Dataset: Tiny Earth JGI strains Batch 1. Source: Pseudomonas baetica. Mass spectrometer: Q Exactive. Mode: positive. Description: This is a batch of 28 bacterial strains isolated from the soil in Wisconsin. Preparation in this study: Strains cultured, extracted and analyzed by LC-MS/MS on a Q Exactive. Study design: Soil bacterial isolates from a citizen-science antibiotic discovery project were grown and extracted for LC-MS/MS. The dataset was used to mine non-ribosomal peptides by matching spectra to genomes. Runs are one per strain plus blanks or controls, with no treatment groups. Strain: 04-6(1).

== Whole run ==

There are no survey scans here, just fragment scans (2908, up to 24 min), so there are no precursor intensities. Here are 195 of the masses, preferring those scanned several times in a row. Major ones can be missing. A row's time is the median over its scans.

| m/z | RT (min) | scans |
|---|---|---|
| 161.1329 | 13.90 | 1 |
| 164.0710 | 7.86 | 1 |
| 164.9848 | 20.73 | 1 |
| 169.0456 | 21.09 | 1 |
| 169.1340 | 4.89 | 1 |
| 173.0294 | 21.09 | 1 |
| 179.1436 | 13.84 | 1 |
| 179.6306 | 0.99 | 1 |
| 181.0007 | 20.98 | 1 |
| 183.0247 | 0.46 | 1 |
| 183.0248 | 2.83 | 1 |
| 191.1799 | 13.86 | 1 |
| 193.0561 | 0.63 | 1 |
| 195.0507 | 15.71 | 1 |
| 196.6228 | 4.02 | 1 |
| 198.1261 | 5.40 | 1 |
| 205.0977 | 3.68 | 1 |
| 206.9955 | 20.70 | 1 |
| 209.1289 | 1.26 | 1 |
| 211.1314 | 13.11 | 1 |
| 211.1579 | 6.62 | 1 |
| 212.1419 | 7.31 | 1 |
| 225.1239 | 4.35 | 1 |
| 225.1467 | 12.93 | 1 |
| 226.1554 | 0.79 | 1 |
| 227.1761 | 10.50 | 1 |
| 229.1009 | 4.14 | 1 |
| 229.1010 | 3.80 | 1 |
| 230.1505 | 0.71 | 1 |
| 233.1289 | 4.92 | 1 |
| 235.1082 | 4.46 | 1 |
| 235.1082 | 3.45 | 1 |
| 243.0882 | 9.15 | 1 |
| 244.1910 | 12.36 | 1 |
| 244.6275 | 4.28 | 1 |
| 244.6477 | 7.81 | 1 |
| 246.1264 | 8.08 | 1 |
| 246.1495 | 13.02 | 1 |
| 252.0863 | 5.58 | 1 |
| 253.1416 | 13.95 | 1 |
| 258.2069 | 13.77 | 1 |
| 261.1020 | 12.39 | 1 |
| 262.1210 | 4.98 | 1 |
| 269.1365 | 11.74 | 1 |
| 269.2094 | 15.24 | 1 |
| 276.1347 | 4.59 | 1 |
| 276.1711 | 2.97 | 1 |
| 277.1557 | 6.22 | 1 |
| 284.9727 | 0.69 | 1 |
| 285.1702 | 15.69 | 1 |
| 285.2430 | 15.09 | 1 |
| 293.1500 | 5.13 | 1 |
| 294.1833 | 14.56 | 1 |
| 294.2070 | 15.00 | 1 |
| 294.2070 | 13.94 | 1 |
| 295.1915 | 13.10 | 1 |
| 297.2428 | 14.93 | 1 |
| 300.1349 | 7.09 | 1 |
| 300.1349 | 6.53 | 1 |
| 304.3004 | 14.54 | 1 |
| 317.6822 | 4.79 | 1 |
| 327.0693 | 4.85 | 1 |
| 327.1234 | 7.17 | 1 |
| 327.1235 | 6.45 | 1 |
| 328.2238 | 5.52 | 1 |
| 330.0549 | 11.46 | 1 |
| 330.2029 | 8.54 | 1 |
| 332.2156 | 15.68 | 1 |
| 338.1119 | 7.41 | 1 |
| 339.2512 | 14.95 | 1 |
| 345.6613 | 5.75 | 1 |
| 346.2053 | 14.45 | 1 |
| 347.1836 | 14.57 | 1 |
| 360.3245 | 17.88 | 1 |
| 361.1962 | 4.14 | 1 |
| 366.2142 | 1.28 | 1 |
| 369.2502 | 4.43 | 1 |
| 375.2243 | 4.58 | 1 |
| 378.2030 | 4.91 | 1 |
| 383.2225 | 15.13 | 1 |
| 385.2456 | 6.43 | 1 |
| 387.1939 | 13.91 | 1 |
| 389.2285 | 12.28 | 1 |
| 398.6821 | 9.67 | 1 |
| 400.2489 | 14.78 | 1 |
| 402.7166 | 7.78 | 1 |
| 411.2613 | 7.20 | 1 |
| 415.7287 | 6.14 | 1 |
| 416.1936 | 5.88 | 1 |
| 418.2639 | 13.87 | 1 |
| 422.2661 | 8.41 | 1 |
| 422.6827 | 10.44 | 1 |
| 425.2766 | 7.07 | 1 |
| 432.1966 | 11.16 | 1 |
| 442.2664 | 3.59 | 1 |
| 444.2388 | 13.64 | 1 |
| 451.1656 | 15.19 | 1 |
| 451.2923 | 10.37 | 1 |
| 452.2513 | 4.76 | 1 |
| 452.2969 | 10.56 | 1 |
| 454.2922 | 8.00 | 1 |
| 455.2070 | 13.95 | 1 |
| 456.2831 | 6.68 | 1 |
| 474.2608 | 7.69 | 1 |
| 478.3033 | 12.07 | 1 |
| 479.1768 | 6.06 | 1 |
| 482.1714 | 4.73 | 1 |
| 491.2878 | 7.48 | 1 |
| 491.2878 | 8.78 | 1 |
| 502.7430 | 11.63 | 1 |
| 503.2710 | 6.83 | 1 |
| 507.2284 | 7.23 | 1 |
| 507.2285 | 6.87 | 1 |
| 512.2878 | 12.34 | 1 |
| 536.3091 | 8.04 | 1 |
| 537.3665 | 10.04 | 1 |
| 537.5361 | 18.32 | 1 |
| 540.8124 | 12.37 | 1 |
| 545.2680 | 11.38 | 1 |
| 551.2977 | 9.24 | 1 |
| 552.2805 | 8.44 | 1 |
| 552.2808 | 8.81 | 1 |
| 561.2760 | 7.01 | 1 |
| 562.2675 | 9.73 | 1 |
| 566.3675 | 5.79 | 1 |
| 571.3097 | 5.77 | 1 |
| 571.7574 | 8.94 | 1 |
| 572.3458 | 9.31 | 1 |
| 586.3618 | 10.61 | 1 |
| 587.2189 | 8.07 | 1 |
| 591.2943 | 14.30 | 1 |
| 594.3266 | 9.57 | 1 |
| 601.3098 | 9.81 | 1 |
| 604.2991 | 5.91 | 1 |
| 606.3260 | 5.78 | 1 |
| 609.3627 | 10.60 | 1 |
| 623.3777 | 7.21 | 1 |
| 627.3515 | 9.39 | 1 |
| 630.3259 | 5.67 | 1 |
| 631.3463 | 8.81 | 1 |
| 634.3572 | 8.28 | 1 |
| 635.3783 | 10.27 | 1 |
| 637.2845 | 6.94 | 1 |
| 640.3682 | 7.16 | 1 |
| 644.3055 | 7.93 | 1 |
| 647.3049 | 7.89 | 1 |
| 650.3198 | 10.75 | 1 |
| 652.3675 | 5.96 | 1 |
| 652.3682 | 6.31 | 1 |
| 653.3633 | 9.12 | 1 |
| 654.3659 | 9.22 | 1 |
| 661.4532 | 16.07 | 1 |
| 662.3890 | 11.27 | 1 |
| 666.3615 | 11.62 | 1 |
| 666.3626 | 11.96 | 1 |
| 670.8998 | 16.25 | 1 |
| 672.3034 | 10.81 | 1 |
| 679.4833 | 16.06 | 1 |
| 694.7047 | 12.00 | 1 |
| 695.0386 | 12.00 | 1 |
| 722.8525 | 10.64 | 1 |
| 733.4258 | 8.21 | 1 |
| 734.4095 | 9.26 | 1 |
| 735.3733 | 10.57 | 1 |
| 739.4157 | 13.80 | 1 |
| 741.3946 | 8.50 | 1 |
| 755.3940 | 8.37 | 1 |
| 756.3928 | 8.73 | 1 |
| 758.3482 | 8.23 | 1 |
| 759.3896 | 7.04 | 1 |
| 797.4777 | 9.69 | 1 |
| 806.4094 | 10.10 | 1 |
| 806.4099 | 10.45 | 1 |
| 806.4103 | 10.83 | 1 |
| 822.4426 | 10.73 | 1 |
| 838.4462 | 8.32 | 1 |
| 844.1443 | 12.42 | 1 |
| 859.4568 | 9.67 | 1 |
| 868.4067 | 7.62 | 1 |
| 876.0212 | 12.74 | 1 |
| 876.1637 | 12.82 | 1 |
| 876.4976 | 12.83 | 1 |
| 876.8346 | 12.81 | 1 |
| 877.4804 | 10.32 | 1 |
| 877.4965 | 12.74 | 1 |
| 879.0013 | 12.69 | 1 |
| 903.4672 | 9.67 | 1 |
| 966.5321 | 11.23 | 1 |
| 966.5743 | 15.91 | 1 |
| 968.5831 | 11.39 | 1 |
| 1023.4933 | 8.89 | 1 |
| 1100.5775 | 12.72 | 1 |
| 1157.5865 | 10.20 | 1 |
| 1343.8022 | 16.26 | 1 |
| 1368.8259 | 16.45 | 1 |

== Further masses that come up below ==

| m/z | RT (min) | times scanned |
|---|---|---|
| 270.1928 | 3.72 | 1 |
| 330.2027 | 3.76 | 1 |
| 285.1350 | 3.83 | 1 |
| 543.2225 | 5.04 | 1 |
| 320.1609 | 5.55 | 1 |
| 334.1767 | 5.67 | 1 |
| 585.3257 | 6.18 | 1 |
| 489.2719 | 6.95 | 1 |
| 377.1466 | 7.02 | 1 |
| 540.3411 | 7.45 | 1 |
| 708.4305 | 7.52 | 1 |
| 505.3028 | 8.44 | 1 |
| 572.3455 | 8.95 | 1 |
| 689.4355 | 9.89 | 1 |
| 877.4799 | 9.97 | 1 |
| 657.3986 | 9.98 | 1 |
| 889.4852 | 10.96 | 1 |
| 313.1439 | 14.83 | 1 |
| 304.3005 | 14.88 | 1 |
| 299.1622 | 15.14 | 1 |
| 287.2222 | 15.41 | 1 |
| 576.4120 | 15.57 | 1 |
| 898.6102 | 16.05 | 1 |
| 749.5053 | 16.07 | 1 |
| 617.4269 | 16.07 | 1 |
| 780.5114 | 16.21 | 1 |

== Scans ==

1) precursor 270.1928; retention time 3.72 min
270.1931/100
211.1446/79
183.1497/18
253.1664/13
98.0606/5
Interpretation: [M+H]+ of C12H23N5O2; a weak lead is cyclo(L-Leu-Arg), CC(C)CC1NC(=O)C(CCCNC(=N)N)NC1=O or something close to it. (p = 0.52). Class: Carboxylic acids and derivatives.
Peak formulas, by exact mass: 270.1931 = precursor | 253.1664 = C12H21N4O2+ (loss of NH3) | 211.1446 = C11H19N2O2+ (loss of CH5N3) | 183.1497 = C10H19N2O+ (loss of C2H5N3O) | 98.0606 = C5H8NO+
Structure candidates for C12H23N5O2 [M+H]+, most likely first: cyclo(L-Leu-Arg), CC(C)CC1NC(=O)C(CCCNC(=N)N)NC1=O 0.43 | CCC(C)C1NC(=O)C(CCCNC(=N)N)NC1=O (in silico) 0.07 | other 0.50

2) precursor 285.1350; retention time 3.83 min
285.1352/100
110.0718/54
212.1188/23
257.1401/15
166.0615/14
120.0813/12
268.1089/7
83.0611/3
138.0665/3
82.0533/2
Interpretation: [M+H]+ of C15H16N4O2; probably CYCLO(-HIS-PHE), O=C1NC(Cc2cnc[nH]2)C(=O)NC1Cc1ccccc1 or a near isomer. (p = 0.71). Class: Carboxylic acids and derivatives.
Peak formulas, by exact mass: 285.1352 = precursor | 268.1089 = C15H14N3O2+ (loss of NH3) | 257.1401 = C14H17N4O+ (loss of CO) | 212.1188 = C13H14N3+ (loss of C2H3NO2) | 166.0615 = C7H8N3O2+ | 138.0665 = C6H8N3O+ | 120.0813 = C8H10N+ | 110.0718 = C5H8N3+ | 83.0611 = C4H7N2+

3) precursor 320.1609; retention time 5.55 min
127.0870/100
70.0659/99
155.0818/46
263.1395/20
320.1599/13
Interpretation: [M+H]+ of C16H21N3O4; probably Gly-Pro-Phe, NCC(=O)N1CCCC1C(=O)NC(Cc1ccccc1)C(=O)O or a near isomer. (p = 0.78). Class: Polypeptides.
Peak formulas, by exact mass: 320.1599 = precursor | 263.1395 = C14H19N2O3+ (loss of C2H3NO) | 155.0818 = C7H11N2O2+ | 127.0870 = C6H11N2O+ | 70.0659 = C4H8N+

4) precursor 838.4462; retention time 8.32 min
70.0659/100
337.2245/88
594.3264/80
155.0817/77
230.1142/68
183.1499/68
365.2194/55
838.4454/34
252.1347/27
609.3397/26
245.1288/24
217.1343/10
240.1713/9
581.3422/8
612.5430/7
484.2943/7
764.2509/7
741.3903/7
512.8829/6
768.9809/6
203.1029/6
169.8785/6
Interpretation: [M+H]+ of C41H59N9O10; a weak lead is CCC(C)C(NC(=O)C1CCCN1C(=O)CNC(=O)C1CCCN1C(=O)C(Cc1ccccc1)NC(=O)C1CCCN1)C(=O)N1CCCC1C(=O)NC(CC(N)=O)C(=O)O or something close to it. (p = 0.50).
Peak formulas, by exact mass: 838.4454 = precursor | 594.3264 = C27H44N7O8+ | 337.2245 = C17H29N4O3+ | 252.1347 = C12H18N3O3+ | 245.1288 = C14H17N2O2+ | 240.1713 = C12H22N3O2+ | 230.1142 = C9H16N3O4+ | 217.1343 = C13H17N2O+ | 203.1029 = C8H15N2O4+ | 183.1499 = C10H19N2O+ | 155.0817 = C7H11N2O2+ | 70.0659 = C4H8N+
Structure candidates for C41H59N9O10 [M+H]+, most likely first: CCC(C)C(NC(=O)C1CCCN1C(=O)CNC(=O)C1CCCN1C(=O)C(Cc1ccccc1)NC(=O)C1CCCN1)C(=O)N1CCCC1C(=O)NC(CC(N)=O)C(=O)O 0.42 | CC(C)CC(NC(=O)C1CCCN1C(=O)CNC(=O)C1CCCN1C(=O)C(Cc1ccccc1)NC(=O)C1CCCN1)C(=O)N1CCCC1C(=O)NC(CC(N)=O)C(=O)O (in silico) 0.03 | other 0.55

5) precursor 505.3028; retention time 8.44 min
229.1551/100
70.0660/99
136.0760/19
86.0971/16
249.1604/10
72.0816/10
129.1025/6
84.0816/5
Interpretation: [M+H]+ of C26H40N4O6; a weak lead is CCC(C)C(NC(=O)C1CCCN1C(=O)C(NC(=O)C(N)Cc1ccc(O)cc1)C(C)CC)C(=O)O or something close to it. (p = 0.53).
Peak formulas, by exact mass: 249.1604 = C14H21N2O2+ | 229.1551 = C11H21N2O3+ | 136.0760 = C8H10NO+ | 129.1025 = C6H13N2O+ | 86.0971 = C5H12N+ | 84.0816 = C5H10N+ | 72.0816 = C4H10N+ | 70.0660 = C4H8N+

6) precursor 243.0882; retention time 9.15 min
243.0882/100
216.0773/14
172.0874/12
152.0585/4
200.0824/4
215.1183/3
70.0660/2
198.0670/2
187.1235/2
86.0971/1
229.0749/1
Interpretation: [M+H]+ of C12H10N4O2: lumichrome, Cc1cc2nc3[nH]c(=O)[nH]c(=O)c3nc2cc1C. (p = 0.91). Class: Pteridines and derivatives.
Peak formulas, by exact mass: 243.0882 = precursor | 216.0773 = C11H10N3O2+ (loss of HCN) | 200.0824 = C11H10N3O+ (loss of HNCO) | 198.0670 = C11H8N3O+ (loss of CH3NO) | 172.0874 = C10H10N3+ (loss of C2HNO2) | 152.0585 = C7H8N2O2+•
Structure candidates for C12H10N4O2 [M+H]+, most likely first: lumichrome, Cc1cc2nc3[nH]c(=O)[nH]c(=O)c3nc2cc1C 0.91 | other 0.09

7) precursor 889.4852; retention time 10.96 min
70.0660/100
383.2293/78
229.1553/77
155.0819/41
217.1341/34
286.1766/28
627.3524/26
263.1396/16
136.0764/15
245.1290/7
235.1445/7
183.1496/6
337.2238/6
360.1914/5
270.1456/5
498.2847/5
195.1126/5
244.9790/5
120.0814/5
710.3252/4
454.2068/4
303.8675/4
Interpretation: [M+H]+ of C46H64N8O10; a weak lead is CCC(C)C(NC(=O)C1CCCN1C(=O)CNC(=O)C1CCCN1C(=O)C(Cc1ccccc1)NC(=O)C1CCCN1C(=O)C(Cc1ccc(O)cc1)NC(=O)C(N)C(C)C)C(=O)O or something close to it. (p = 0.52). Class: Carboxylic acids and derivatives.
Peak formulas, by exact mass: 627.3524 = C32H47N6O7+ | 498.2847 = C25H36N7O4+ | 454.2068 = C18H28N7O7+ | 286.1766 = C13H24N3O4+ | 270.1456 = C12H20N3O4+ | 263.1396 = C14H19N2O3+ | 245.1290 = C14H17N2O2+ | 235.1445 = C13H19N2O2+ | 229.1553 = C11H21N2O3+ | 217.1341 = C13H17N2O+ | 195.1126 = C10H15N2O2+ | 183.1496 = C10H19N2O+ | 155.0819 = C7H11N2O2+ | 136.0764 = C8H10NO+ | 120.0814 = C8H10N+ | 70.0660 = C4H8N+
Structure candidates for C46H64N8O10 [M+H]+, most likely first: CCC(C)C(NC(=O)C1CCCN1C(=O)CNC(=O)C1CCCN1C(=O)C(Cc1ccccc1)NC(=O)C1CCCN1C(=O)C(Cc1ccc(O)cc1)NC(=O)C(N)C(C)C)C(=O)O 0.23 | CCC(C)C(NC(=O)C1CCCN1C(=O)CNC(=O)C1CCCN1C(=O)C(Cc1ccccc1)NC(=O)C1CCCN1C(=O)C(NC(=O)C(N)Cc1ccc(O)cc1)C(C)C)C(=O)O (in silico) 0.03 | other 0.74

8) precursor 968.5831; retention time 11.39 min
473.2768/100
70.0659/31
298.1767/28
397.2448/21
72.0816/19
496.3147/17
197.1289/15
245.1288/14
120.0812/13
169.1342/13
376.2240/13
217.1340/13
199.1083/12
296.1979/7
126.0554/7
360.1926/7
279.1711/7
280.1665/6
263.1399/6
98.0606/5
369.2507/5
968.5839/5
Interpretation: [M+H]+ of C49H77N9O11; a weak lead is CC(C)CC(NC(=O)C(Cc1ccccc1)NC(=O)C1CCCN1C(=O)C1CCCN1C(=O)C(NC(=O)C(NC(=O)C(NC(=O)C1CCCN1C(=O)C(N)C(C)O)C(C)C)C(C)C)C(C)C)C(=O)O or something close to it. (p = 0.51). Class: Polypeptides.
Peak formulas, by exact mass: 968.5839 = precursor | 376.2240 = C20H30N3O4+ | 369.2507 = C18H33N4O4+ | 360.1926 = C19H26N3O4+ | 298.1767 = C14H24N3O4+ | 296.1979 = C15H26N3O3+ | 280.1665 = C14H22N3O3+ | 279.1711 = C15H23N2O3+ | 263.1399 = C14H19N2O3+ | 245.1288 = C14H17N2O2+ | 217.1340 = C13H17N2O+ | 199.1083 = C9H15N2O3+ | 197.1289 = C10H17N2O2+ | 169.1342 = C9H17N2O+ | 126.0554 = C6H8NO2+ | 120.0812 = C8H10N+ | 98.0606 = C5H8NO+ | 72.0816 = C4H10N+ | 70.0659 = C4H8N+
Structure candidates for C49H77N9O11 [M+H]+, most likely first: CC(C)CC(NC(=O)C(Cc1ccccc1)NC(=O)C1CCCN1C(=O)C1CCCN1C(=O)C(NC(=O)C(NC(=O)C(NC(=O)C1CCCN1C(=O)C(N)C(C)O)C(C)C)C(C)C)C(C)C)C(=O)O 0.29 | other 0.71

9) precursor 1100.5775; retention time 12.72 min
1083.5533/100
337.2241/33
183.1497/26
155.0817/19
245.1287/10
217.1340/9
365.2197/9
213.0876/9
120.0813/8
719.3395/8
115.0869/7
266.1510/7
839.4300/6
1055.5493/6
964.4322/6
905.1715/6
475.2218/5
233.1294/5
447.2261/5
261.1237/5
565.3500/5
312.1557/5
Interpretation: [M+H]+ of C55H77N11O13; a weak lead is CCC(C)C(NC(=O)C1CCCN1C(=O)CNC(=O)C1CCCN1C(=O)C(Cc1ccccc1)NC(=O)C1CCCN1C(=O)C(Cc1ccc(O)cc1)NC(=O)C(N)C(C)C)C(=O)N1CCCC1C(=O)NC(CC(N)=O)C(=O)O or something close to it. (p = 0.52). Class: Carboxylic acids and derivatives. A better scan would help confirm this.
Peak formulas, by exact mass: 1083.5533 = C55H75N10O13+ (loss of NH3) | 365.2197 = C18H29N4O4+ | 312.1557 = C14H22N3O5+ | 266.1510 = C13H20N3O3+ | 261.1237 = C14H17N2O3+ | 245.1287 = C14H17N2O2+ | 233.1294 = C13H17N2O2+ | 217.1340 = C13H17N2O+ | 213.0876 = C9H13N2O4+ | 183.1497 = C10H19N2O+ | 155.0817 = C7H11N2O2+ | 120.0813 = C8H10N+ | 115.0869 = C5H11N2O+
Structure candidates for C55H77N11O13 [M+H]+, most likely first: CCC(C)C(NC(=O)C1CCCN1C(=O)CNC(=O)C1CCCN1C(=O)C(Cc1ccccc1)NC(=O)C1CCCN1C(=O)C(Cc1ccc(O)cc1)NC(=O)C(N)C(C)C)C(=O)N1CCCC1C(=O)NC(CC(N)=O)C(=O)O 0.28 | other 0.72

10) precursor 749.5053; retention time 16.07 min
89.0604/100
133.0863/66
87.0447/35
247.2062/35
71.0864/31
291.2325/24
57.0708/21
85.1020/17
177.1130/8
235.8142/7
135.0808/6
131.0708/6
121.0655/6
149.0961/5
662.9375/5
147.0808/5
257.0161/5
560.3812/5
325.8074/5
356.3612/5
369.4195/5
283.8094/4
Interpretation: Tentatively CCCCCCCCCc1ccc(OCCOCCOCCOCCOCCOCCOCCOCCOCCOCCOCCOCCO)cc1 (C39H72O13, [M+H]+). (p = 0.63).
Peak formulas, by exact mass: 291.2325 = C19H31O2+ | 247.2062 = C17H27O+ | 177.1130 = C8H17O4+ | 149.0961 = C10H13O+ | 147.0808 = C10H11O+ | 135.0808 = C9H11O+ | 133.0863 = C6H13O3+ | 131.0708 = C6H11O3+ | 121.0655 = C8H9O+ | 89.0604 = C4H9O2+ | 87.0447 = C4H7O2+ | 85.1020 = C6H13+ | 71.0864 = C5H11+ | 57.0708 = C4H9+
Structure candidates for C39H72O13 [M+H]+, most likely first: CCCCCCCCCc1ccc(OCCOCCOCCOCCOCCOCCOCCOCCOCCOCCOCCOCCO)cc1 0.63 | other 0.37

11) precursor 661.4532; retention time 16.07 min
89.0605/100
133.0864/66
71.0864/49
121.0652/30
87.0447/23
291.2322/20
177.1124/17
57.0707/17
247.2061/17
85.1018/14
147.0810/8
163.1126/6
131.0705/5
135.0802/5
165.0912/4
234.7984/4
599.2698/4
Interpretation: [M+H]+ of C35H64O11; a weak lead is CCCCCCCCCc1ccc(OCCOCCOCCOCCOCCOCCOCCOCCOCCOCCO)cc1 or something close to it. (p = 0.52). Class: Phenol ethers.
Peak formulas, by exact mass: 291.2322 = C19H31O2+ | 247.2061 = C17H27O+ | 177.1124 = C8H17O4+ | 165.0912 = C10H13O2+ | 163.1126 = C11H15O+ | 147.0810 = C10H11O+ | 135.0802 = C9H11O+ | 133.0864 = C6H13O3+ | 131.0705 = C6H11O3+ | 121.0652 = C8H9O+ | 89.0605 = C4H9O2+ | 87.0447 = C4H7O2+ | 85.1018 = C6H13+ | 71.0864 = C5H11+ | 57.0707 = C4H9+
Structure candidates for C35H64O11 [M+H]+, most likely first: CCCCCCCCCc1ccc(OCCOCCOCCOCCOCCOCCOCCOCCOCCOCCO)cc1 0.33 | CC(C)CC(C)CC(C)c1ccc(OCCOCCOCCOCCOCCOCCOCCOCCOCCOCCO)cc1 0.08 | CC(C)C(C)CC(C)(C)c1ccc(OCCOCCOCCOCCOCCOCCOCCOCCOCCOCCO)cc1 0.06 | CCCCCCC(C)(C)c1ccc(OCCOCCOCCOCCOCCOCCOCCOCCOCCOCCO)cc1 0.04 | CCCCCCCCCc1ccccc1OCCOCCOCCOCCOCCOCCOCCOCCOCCOCCO 0.03 | other 0.46

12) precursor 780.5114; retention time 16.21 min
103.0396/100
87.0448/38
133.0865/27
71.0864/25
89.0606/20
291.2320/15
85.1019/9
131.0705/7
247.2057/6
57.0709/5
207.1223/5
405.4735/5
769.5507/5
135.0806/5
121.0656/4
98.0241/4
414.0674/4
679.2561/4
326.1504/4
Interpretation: [M+NH4]+ of C39H70O14; a weak lead is CCCCCCCCCc1ccc(OCCOCCOCCOCCOCCOCCOCCOCCOCCOCCOCCOCC(=O)O)cc1 or something close to it. (p = 0.52). Class: Phenol ethers.
Peak formulas, by exact mass: 291.2320 = C19H31O2+ | 247.2057 = C17H27O+ | 135.0806 = C9H11O+ | 133.0865 = C6H13O3+ | 131.0705 = C6H11O3+ | 121.0656 = C8H9O+ | 103.0396 = C4H7O3+ | 89.0606 = C4H9O2+ | 87.0448 = C4H7O2+ | 85.1019 = C6H13+ | 71.0864 = C5H11+ | 57.0709 = C4H9+
Structure candidates for C39H70O14 [M+NH4]+, most likely first: CCCCCCCCCc1ccc(OCCOCCOCCOCCOCCOCCOCCOCCOCCOCCOCCOCC(=O)O)cc1 0.43 | CCC(C)CCC(CC)c1ccc(OCCOCCOCCOCCOCCOCCOCCOCCOCCOCCOCCOCC(=O)O)cc1 0.06 | other 0.51

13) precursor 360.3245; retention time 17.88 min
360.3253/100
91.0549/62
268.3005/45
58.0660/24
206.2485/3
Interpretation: A weak lead: FA 22:1 amide, C22H43NO, [M+Na]+. Another ion of the same compound would help confirm this. (p = 0.54).
Peak formulas, by exact mass: 360.3253 = precursor | 268.3005 = C18H38N+ (loss of C4H5NaO) | 91.0549 = C7H7+ | 58.0660 = C3H8N+

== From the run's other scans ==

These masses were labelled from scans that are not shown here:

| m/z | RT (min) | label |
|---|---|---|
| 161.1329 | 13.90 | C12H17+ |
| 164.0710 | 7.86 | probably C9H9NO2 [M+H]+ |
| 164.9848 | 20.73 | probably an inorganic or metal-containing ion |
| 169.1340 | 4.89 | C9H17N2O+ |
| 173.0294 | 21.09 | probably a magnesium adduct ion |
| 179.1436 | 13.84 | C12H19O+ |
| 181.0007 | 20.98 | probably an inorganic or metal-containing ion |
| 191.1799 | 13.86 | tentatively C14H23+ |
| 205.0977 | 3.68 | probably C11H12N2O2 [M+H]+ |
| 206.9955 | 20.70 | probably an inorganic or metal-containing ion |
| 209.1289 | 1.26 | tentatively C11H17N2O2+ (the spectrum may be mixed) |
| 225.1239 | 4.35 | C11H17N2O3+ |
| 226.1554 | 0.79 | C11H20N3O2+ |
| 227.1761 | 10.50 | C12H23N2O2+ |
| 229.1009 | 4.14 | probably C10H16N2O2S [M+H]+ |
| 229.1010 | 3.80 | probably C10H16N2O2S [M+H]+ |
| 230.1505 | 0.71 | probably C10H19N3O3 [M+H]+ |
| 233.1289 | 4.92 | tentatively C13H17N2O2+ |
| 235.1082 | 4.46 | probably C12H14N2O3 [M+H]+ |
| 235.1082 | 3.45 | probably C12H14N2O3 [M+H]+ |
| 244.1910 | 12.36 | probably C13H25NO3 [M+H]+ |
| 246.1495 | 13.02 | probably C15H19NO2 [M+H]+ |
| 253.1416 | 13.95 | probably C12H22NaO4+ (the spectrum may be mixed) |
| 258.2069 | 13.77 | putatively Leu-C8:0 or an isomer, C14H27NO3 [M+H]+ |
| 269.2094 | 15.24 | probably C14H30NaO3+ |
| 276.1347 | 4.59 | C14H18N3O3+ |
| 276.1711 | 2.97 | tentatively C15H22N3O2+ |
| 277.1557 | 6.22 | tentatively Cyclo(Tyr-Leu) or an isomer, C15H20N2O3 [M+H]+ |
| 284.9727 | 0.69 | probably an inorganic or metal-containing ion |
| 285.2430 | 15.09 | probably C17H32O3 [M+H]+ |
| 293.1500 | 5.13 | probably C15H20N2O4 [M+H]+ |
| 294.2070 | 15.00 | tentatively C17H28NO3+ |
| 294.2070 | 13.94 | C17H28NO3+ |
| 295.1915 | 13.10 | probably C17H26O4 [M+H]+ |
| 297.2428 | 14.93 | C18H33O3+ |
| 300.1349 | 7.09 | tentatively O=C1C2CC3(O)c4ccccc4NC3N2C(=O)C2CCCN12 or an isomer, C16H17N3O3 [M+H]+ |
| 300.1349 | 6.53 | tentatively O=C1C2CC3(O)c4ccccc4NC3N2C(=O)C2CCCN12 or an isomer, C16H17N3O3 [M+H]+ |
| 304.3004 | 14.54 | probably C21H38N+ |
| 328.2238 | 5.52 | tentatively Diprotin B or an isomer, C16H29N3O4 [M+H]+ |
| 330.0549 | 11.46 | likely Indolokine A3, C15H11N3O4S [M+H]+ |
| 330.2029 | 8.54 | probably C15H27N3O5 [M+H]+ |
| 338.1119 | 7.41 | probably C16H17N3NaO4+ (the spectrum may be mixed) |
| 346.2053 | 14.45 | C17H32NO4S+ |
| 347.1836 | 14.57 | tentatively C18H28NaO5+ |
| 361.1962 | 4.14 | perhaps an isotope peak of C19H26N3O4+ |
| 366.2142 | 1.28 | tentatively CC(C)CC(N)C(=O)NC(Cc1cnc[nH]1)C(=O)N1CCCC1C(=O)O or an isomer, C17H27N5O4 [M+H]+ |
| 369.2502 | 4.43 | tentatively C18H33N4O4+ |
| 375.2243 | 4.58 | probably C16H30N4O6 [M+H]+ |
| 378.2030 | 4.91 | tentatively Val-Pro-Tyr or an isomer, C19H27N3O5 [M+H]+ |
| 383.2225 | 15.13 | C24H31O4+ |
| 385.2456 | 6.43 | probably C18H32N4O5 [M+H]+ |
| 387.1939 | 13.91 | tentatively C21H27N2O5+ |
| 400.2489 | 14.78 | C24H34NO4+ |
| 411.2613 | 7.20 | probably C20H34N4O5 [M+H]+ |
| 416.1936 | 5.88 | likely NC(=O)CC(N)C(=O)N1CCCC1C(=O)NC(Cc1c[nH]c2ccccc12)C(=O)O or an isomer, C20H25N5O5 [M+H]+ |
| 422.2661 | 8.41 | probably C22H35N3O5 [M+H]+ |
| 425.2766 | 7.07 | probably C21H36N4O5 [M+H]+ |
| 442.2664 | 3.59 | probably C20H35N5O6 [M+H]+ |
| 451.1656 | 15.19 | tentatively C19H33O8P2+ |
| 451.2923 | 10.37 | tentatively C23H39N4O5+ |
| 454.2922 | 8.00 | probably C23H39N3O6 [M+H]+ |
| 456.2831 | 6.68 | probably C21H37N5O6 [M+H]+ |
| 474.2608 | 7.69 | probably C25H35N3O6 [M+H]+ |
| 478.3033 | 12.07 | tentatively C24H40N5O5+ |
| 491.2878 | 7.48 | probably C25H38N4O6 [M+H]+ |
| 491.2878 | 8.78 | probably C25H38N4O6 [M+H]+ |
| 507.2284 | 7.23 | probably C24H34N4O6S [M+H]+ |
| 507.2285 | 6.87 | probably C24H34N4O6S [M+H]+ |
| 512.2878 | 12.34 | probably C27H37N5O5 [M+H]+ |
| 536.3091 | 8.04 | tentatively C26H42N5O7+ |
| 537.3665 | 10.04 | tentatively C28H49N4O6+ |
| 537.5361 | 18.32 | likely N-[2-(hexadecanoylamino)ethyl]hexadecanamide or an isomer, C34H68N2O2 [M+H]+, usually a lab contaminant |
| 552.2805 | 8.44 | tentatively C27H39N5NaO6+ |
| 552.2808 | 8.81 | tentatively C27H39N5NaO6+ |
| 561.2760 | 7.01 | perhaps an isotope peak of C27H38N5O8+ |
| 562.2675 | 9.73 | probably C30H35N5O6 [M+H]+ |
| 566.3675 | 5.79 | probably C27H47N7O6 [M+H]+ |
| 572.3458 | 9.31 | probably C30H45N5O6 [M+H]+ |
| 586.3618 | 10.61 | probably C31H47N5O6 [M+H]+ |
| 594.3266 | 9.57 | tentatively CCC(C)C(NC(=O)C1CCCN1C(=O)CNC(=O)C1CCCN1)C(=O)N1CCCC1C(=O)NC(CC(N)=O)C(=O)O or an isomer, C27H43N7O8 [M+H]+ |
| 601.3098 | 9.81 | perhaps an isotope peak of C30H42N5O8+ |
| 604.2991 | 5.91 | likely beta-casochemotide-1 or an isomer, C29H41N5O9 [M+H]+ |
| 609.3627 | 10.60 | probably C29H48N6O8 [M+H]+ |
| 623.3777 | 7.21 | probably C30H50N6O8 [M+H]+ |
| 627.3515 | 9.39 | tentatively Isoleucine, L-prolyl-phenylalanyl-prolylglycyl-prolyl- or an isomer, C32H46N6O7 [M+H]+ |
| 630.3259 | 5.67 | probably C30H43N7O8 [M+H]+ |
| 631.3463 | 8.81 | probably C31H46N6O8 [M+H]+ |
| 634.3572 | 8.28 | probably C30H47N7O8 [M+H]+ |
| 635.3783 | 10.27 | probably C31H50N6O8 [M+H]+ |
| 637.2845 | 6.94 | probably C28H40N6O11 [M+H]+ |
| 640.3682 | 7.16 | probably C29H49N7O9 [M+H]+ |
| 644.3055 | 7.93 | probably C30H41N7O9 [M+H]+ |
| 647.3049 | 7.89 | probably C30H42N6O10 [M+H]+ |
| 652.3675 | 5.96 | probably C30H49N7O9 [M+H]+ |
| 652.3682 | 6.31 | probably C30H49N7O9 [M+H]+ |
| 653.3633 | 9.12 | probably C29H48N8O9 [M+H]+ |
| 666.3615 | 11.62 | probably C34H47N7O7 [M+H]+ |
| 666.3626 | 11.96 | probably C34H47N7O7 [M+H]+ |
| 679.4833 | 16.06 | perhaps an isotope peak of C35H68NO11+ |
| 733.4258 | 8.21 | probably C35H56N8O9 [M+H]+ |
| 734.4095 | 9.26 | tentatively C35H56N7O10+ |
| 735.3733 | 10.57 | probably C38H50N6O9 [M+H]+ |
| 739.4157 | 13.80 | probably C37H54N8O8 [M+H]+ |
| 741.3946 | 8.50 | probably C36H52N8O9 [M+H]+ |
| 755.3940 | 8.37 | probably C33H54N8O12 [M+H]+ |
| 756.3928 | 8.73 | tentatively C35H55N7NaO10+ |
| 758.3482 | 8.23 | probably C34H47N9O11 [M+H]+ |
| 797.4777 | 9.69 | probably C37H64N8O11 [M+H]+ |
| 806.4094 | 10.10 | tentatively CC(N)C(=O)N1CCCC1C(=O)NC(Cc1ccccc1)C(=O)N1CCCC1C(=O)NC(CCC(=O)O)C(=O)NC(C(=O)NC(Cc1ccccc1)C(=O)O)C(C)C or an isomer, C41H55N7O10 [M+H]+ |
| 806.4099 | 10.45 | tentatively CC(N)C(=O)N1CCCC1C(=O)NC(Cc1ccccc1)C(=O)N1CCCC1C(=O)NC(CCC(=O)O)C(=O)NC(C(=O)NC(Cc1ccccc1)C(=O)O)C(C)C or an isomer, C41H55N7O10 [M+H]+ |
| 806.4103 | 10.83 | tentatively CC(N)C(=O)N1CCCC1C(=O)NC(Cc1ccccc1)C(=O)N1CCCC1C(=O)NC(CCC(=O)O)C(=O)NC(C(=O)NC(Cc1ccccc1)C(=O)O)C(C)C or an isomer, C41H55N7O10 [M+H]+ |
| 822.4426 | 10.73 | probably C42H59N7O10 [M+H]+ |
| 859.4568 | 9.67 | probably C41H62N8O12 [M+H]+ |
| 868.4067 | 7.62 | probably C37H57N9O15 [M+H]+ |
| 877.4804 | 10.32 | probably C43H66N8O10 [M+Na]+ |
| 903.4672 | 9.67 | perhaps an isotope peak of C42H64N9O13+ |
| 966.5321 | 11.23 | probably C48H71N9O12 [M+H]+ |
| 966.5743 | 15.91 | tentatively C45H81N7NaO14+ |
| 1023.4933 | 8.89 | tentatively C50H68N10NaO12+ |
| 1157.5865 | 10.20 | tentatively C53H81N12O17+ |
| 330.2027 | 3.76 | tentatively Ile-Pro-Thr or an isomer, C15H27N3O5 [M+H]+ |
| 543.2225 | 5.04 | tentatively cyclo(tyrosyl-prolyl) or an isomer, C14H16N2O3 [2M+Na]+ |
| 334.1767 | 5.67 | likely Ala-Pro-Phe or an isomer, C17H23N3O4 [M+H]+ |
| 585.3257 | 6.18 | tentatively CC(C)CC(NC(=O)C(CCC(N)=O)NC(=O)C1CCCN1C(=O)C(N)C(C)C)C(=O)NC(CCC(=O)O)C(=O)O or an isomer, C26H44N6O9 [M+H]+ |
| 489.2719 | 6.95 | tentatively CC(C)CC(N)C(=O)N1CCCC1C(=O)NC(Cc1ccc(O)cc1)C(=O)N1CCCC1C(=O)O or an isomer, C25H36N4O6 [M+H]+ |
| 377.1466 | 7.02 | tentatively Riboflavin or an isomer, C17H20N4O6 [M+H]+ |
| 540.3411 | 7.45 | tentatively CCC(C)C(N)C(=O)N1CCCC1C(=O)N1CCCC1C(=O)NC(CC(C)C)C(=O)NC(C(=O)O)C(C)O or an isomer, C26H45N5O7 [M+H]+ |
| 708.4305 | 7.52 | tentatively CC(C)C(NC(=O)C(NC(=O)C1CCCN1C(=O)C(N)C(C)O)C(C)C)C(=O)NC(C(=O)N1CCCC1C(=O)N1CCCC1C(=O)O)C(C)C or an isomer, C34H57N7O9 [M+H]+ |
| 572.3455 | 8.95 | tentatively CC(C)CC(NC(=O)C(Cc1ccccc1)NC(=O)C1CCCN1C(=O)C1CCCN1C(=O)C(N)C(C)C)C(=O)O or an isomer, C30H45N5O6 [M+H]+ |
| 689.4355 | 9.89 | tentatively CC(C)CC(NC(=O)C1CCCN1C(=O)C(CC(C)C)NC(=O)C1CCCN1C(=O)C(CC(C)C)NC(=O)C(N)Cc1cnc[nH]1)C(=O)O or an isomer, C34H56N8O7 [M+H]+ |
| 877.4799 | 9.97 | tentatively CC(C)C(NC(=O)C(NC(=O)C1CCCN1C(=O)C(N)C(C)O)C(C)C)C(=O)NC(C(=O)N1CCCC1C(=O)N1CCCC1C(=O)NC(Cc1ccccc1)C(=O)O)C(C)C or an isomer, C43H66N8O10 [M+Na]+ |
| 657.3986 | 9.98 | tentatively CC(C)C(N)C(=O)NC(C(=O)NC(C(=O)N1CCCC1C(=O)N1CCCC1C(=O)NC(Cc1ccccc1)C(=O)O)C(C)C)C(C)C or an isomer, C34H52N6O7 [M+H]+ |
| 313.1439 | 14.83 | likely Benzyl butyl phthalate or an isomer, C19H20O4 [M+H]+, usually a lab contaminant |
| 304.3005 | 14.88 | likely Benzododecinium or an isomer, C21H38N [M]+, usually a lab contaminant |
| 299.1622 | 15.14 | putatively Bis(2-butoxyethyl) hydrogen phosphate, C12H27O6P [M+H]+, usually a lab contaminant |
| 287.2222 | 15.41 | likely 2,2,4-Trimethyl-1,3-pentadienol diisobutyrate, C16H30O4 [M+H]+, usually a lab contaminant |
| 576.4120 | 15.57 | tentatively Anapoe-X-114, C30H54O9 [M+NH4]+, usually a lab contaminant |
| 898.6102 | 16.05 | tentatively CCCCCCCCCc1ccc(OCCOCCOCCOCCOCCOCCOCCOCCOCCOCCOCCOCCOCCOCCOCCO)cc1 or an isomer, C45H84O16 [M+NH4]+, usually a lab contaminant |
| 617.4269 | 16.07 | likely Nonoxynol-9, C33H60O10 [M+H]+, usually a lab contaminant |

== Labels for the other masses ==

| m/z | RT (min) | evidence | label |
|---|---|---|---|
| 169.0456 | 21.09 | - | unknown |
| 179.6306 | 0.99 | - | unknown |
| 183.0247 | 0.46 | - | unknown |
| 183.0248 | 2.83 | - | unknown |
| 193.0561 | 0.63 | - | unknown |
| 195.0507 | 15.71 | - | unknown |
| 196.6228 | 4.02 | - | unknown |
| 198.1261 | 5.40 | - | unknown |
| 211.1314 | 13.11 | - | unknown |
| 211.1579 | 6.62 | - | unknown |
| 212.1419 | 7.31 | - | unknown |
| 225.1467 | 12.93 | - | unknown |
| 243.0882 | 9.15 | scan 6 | lumichrome, C12H10N4O2 [M+H]+ |
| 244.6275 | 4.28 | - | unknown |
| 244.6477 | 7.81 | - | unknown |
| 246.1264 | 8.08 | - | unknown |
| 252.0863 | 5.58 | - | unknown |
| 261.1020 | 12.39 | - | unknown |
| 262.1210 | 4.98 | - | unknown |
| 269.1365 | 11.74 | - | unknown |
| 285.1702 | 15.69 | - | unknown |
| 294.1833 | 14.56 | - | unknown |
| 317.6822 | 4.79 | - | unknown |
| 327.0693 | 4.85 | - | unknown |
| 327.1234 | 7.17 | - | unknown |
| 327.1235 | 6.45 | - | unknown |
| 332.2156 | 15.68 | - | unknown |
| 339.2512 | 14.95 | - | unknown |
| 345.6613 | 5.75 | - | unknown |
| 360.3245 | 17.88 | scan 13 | tentatively FA 22:1 amide, C22H43NO [M+Na]+, usually a lab contaminant |
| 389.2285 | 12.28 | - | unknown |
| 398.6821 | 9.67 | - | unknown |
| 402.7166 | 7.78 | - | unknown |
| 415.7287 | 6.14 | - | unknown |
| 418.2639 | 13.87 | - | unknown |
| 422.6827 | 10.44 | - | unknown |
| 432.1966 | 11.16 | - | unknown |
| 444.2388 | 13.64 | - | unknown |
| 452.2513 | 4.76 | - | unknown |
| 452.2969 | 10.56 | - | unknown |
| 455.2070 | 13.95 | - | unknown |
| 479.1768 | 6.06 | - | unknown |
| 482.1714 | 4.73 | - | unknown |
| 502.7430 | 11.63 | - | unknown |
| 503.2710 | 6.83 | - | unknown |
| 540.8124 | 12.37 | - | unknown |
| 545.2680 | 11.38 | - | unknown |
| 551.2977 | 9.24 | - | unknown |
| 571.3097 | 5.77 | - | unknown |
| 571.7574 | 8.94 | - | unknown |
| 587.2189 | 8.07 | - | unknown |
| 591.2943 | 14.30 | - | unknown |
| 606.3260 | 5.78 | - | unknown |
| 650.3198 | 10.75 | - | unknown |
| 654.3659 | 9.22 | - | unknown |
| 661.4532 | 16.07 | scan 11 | tentatively CCCCCCCCCc1ccc(OCCOCCOCCOCCOCCOCCOCCOCCOCCOCCO)cc1 or an isomer, C35H64O11 [M+H]+, usually a lab contaminant |
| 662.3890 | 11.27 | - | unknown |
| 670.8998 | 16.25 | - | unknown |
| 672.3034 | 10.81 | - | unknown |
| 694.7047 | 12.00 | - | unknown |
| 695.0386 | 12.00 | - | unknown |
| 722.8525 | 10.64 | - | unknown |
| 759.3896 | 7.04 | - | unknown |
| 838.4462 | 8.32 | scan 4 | tentatively CCC(C)C(NC(=O)C1CCCN1C(=O)CNC(=O)C1CCCN1C(=O)C(Cc1ccccc1)NC(=O)C1CCCN1)C(=O)N1CCCC1C(=O)NC(CC(N)=O)C(=O)O or an isomer, C41H59N9O10 [M+H]+ |
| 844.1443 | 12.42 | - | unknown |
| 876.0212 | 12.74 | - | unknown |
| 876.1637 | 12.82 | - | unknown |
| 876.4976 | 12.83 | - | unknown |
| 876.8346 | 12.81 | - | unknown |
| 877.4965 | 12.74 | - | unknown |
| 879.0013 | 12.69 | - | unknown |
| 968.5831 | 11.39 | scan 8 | tentatively CC(C)CC(NC(=O)C(Cc1ccccc1)NC(=O)C1CCCN1C(=O)C1CCCN1C(=O)C(NC(=O)C(NC(=O)C(NC(=O)C1CCCN1C(=O)C(N)C(C)O)C(C)C)C(C)C)C(C)C)C(=O)O or an isomer, C49H77N9O11 [M+H]+ |
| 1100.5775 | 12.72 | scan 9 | tentatively CCC(C)C(NC(=O)C1CCCN1C(=O)CNC(=O)C1CCCN1C(=O)C(Cc1ccccc1)NC(=O)C1CCCN1C(=O)C(Cc1ccc(O)cc1)NC(=O)C(N)C(C)C)C(=O)N1CCCC1C(=O)NC(CC(N)=O)C(=O)O or an isomer, C55H77N11O13 [M+H]+ |
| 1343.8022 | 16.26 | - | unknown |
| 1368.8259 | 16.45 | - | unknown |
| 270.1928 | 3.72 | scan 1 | tentatively cyclo(L-Leu-Arg) or an isomer, C12H23N5O2 [M+H]+ |
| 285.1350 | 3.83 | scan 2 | likely CYCLO(-HIS-PHE) or an isomer, C15H16N4O2 [M+H]+ |
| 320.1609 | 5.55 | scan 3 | likely Gly-Pro-Phe or an isomer, C16H21N3O4 [M+H]+ |
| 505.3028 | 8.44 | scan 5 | tentatively CCC(C)C(NC(=O)C1CCCN1C(=O)C(NC(=O)C(N)Cc1ccc(O)cc1)C(C)CC)C(=O)O or an isomer, C26H40N4O6 [M+H]+ |
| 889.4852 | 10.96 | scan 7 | tentatively CCC(C)C(NC(=O)C1CCCN1C(=O)CNC(=O)C1CCCN1C(=O)C(Cc1ccccc1)NC(=O)C1CCCN1C(=O)C(Cc1ccc(O)cc1)NC(=O)C(N)C(C)C)C(=O)O or an isomer, C46H64N8O10 [M+H]+ |
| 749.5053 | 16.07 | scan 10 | tentatively CCCCCCCCCc1ccc(OCCOCCOCCOCCOCCOCCOCCOCCOCCOCCOCCOCCO)cc1, C39H72O13 [M+H]+, usually a lab contaminant |
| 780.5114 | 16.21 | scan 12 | tentatively CCCCCCCCCc1ccc(OCCOCCOCCOCCOCCOCCOCCOCCOCCOCCOCCOCC(=O)O)cc1 or an isomer, C39H70O14 [M+NH4]+, usually a lab contaminant |

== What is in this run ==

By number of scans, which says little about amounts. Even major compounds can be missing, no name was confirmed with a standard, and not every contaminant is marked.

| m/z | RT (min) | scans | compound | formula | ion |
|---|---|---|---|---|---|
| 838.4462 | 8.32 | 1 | tentatively CCC(C)C(NC(=O)C1CCCN1C(=O)CNC(=O)C1CCCN1C(=O)C(Cc1ccccc1)NC(=O)C1CCCN1)C(=O)N1CCCC1C(=O)NC(CC(N)=O)C(=O)O or an isomer | C41H59N9O10 | [M+H]+ |
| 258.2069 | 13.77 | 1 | putatively Leu-C8:0 or an isomer | C14H27NO3 | [M+H]+ |
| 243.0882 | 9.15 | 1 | lumichrome | C12H10N4O2 | [M+H]+ |
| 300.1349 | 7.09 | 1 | tentatively O=C1C2CC3(O)c4ccccc4NC3N2C(=O)C2CCCN12 or an isomer | C16H17N3O3 | [M+H]+ |
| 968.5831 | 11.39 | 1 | tentatively CC(C)CC(NC(=O)C(Cc1ccccc1)NC(=O)C1CCCN1C(=O)C1CCCN1C(=O)C(NC(=O)C(NC(=O)C(NC(=O)C1CCCN1C(=O)C(N)C(C)O)C(C)C)C(C)C)C(C)C)C(=O)O or an isomer | C49H77N9O11 | [M+H]+ |
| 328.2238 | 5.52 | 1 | tentatively Diprotin B or an isomer | C16H29N3O4 | [M+H]+ |
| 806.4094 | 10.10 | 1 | tentatively CC(N)C(=O)N1CCCC1C(=O)NC(Cc1ccccc1)C(=O)N1CCCC1C(=O)NC(CCC(=O)O)C(=O)NC(C(=O)NC(Cc1ccccc1)C(=O)O)C(C)C or an isomer | C41H55N7O10 | [M+H]+ |
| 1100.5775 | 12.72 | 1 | tentatively CCC(C)C(NC(=O)C1CCCN1C(=O)CNC(=O)C1CCCN1C(=O)C(Cc1ccccc1)NC(=O)C1CCCN1C(=O)C(Cc1ccc(O)cc1)NC(=O)C(N)C(C)C)C(=O)N1CCCC1C(=O)NC(CC(N)=O)C(=O)O or an isomer | C55H77N11O13 | [M+H]+ |
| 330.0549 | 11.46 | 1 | likely Indolokine A3 | C15H11N3O4S | [M+H]+ |
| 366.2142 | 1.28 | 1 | tentatively CC(C)CC(N)C(=O)NC(Cc1cnc[nH]1)C(=O)N1CCCC1C(=O)O or an isomer | C17H27N5O4 | [M+H]+ |
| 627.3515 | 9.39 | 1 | tentatively Isoleucine, L-prolyl-phenylalanyl-prolylglycyl-prolyl- or an isomer | C32H46N6O7 | [M+H]+ |
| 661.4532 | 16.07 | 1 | tentatively CCCCCCCCCc1ccc(OCCOCCOCCOCCOCCOCCOCCOCCOCCOCCO)cc1 or an isomer, usually a lab contaminant | C35H64O11 | [M+H]+ |
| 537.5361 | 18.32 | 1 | likely N-[2-(hexadecanoylamino)ethyl]hexadecanamide or an isomer, usually a lab contaminant | C34H68N2O2 | [M+H]+ |
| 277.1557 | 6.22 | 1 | tentatively Cyclo(Tyr-Leu) or an isomer | C15H20N2O3 | [M+H]+ |
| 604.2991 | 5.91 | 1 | likely beta-casochemotide-1 or an isomer | C29H41N5O9 | [M+H]+ |
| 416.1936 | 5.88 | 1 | likely NC(=O)CC(N)C(=O)N1CCCC1C(=O)NC(Cc1c[nH]c2ccccc12)C(=O)O or an isomer | C20H25N5O5 | [M+H]+ |
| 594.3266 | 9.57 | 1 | tentatively CCC(C)C(NC(=O)C1CCCN1C(=O)CNC(=O)C1CCCN1)C(=O)N1CCCC1C(=O)NC(CC(N)=O)C(=O)O or an isomer | C27H43N7O8 | [M+H]+ |
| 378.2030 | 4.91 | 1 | tentatively Val-Pro-Tyr or an isomer | C19H27N3O5 | [M+H]+ |
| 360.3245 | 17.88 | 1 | tentatively FA 22:1 amide, usually a lab contaminant | C22H43NO | [M+Na]+ |
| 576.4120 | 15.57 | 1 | tentatively Anapoe-X-114, usually a lab contaminant | C30H54O9 | [M+NH4]+ |
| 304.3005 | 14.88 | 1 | likely Benzododecinium or an isomer, usually a lab contaminant | C21H38N | [M]+ |
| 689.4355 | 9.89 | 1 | tentatively CC(C)CC(NC(=O)C1CCCN1C(=O)C(CC(C)C)NC(=O)C1CCCN1C(=O)C(CC(C)C)NC(=O)C(N)Cc1cnc[nH]1)C(=O)O or an isomer | C34H56N8O7 | [M+H]+ |
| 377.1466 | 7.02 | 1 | tentatively Riboflavin or an isomer | C17H20N4O6 | [M+H]+ |
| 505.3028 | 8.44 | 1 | tentatively CCC(C)C(NC(=O)C1CCCN1C(=O)C(NC(=O)C(N)Cc1ccc(O)cc1)C(C)CC)C(=O)O or an isomer | C26H40N4O6 | [M+H]+ |
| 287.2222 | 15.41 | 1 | likely 2,2,4-Trimethyl-1,3-pentadienol diisobutyrate, usually a lab contaminant | C16H30O4 | [M+H]+ |
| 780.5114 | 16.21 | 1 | tentatively CCCCCCCCCc1ccc(OCCOCCOCCOCCOCCOCCOCCOCCOCCOCCOCCOCC(=O)O)cc1 or an isomer, usually a lab contaminant | C39H70O14 | [M+NH4]+ |
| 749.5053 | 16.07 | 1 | tentatively CCCCCCCCCc1ccc(OCCOCCOCCOCCOCCOCCOCCOCCOCCOCCOCCOCCO)cc1, usually a lab contaminant | C39H72O13 | [M+H]+ |
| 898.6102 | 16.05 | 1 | tentatively CCCCCCCCCc1ccc(OCCOCCOCCOCCOCCOCCOCCOCCOCCOCCOCCOCCOCCOCCOCCO)cc1 or an isomer, usually a lab contaminant | C45H84O16 | [M+NH4]+ |
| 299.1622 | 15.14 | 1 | putatively Bis(2-butoxyethyl) hydrogen phosphate, usually a lab contaminant | C12H27O6P | [M+H]+ |
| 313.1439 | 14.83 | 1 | likely Benzyl butyl phthalate or an isomer, usually a lab contaminant | C19H20O4 | [M+H]+ |
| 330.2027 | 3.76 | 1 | tentatively Ile-Pro-Thr or an isomer | C15H27N3O5 | [M+H]+ |
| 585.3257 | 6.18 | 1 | tentatively CC(C)CC(NC(=O)C(CCC(N)=O)NC(=O)C1CCCN1C(=O)C(N)C(C)C)C(=O)NC(CCC(=O)O)C(=O)O or an isomer | C26H44N6O9 | [M+H]+ |
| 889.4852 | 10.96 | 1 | tentatively CCC(C)C(NC(=O)C1CCCN1C(=O)CNC(=O)C1CCCN1C(=O)C(Cc1ccccc1)NC(=O)C1CCCN1C(=O)C(Cc1ccc(O)cc1)NC(=O)C(N)C(C)C)C(=O)O or an isomer | C46H64N8O10 | [M+H]+ |
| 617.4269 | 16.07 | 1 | likely Nonoxynol-9, usually a lab contaminant | C33H60O10 | [M+H]+ |
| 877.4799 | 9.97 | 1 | tentatively CC(C)C(NC(=O)C(NC(=O)C1CCCN1C(=O)C(N)C(C)O)C(C)C)C(=O)NC(C(=O)N1CCCC1C(=O)N1CCCC1C(=O)NC(Cc1ccccc1)C(=O)O)C(C)C or an isomer | C43H66N8O10 | [M+Na]+ |
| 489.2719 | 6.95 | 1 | tentatively CC(C)CC(N)C(=O)N1CCCC1C(=O)NC(Cc1ccc(O)cc1)C(=O)N1CCCC1C(=O)O or an isomer | C25H36N4O6 | [M+H]+ |
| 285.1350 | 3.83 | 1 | likely CYCLO(-HIS-PHE) or an isomer | C15H16N4O2 | [M+H]+ |
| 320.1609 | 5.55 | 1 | likely Gly-Pro-Phe or an isomer | C16H21N3O4 | [M+H]+ |
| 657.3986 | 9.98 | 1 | tentatively CC(C)C(N)C(=O)NC(C(=O)NC(C(=O)N1CCCC1C(=O)N1CCCC1C(=O)NC(Cc1ccccc1)C(=O)O)C(C)C)C(C)C or an isomer | C34H52N6O7 | [M+H]+ |
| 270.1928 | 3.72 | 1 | tentatively cyclo(L-Leu-Arg) or an isomer | C12H23N5O2 | [M+H]+ |
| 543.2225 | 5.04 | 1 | tentatively cyclo(tyrosyl-prolyl) or an isomer | C14H16N2O3 | [2M+Na]+ |
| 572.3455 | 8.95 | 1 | tentatively CC(C)CC(NC(=O)C(Cc1ccccc1)NC(=O)C1CCCN1C(=O)C1CCCN1C(=O)C(N)C(C)C)C(=O)O or an isomer | C30H45N5O6 | [M+H]+ |
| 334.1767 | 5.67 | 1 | likely Ala-Pro-Phe or an isomer | C17H23N3O4 | [M+H]+ |
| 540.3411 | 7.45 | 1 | tentatively CCC(C)C(N)C(=O)N1CCCC1C(=O)N1CCCC1C(=O)NC(CC(C)C)C(=O)NC(C(=O)O)C(C)O or an isomer | C26H45N5O7 | [M+H]+ |
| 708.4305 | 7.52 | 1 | tentatively CC(C)C(NC(=O)C(NC(=O)C1CCCN1C(=O)C(N)C(C)O)C(C)C)C(=O)NC(C(=O)N1CCCC1C(=O)N1CCCC1C(=O)O)C(C)C or an isomer | C34H57N7O9 | [M+H]+ |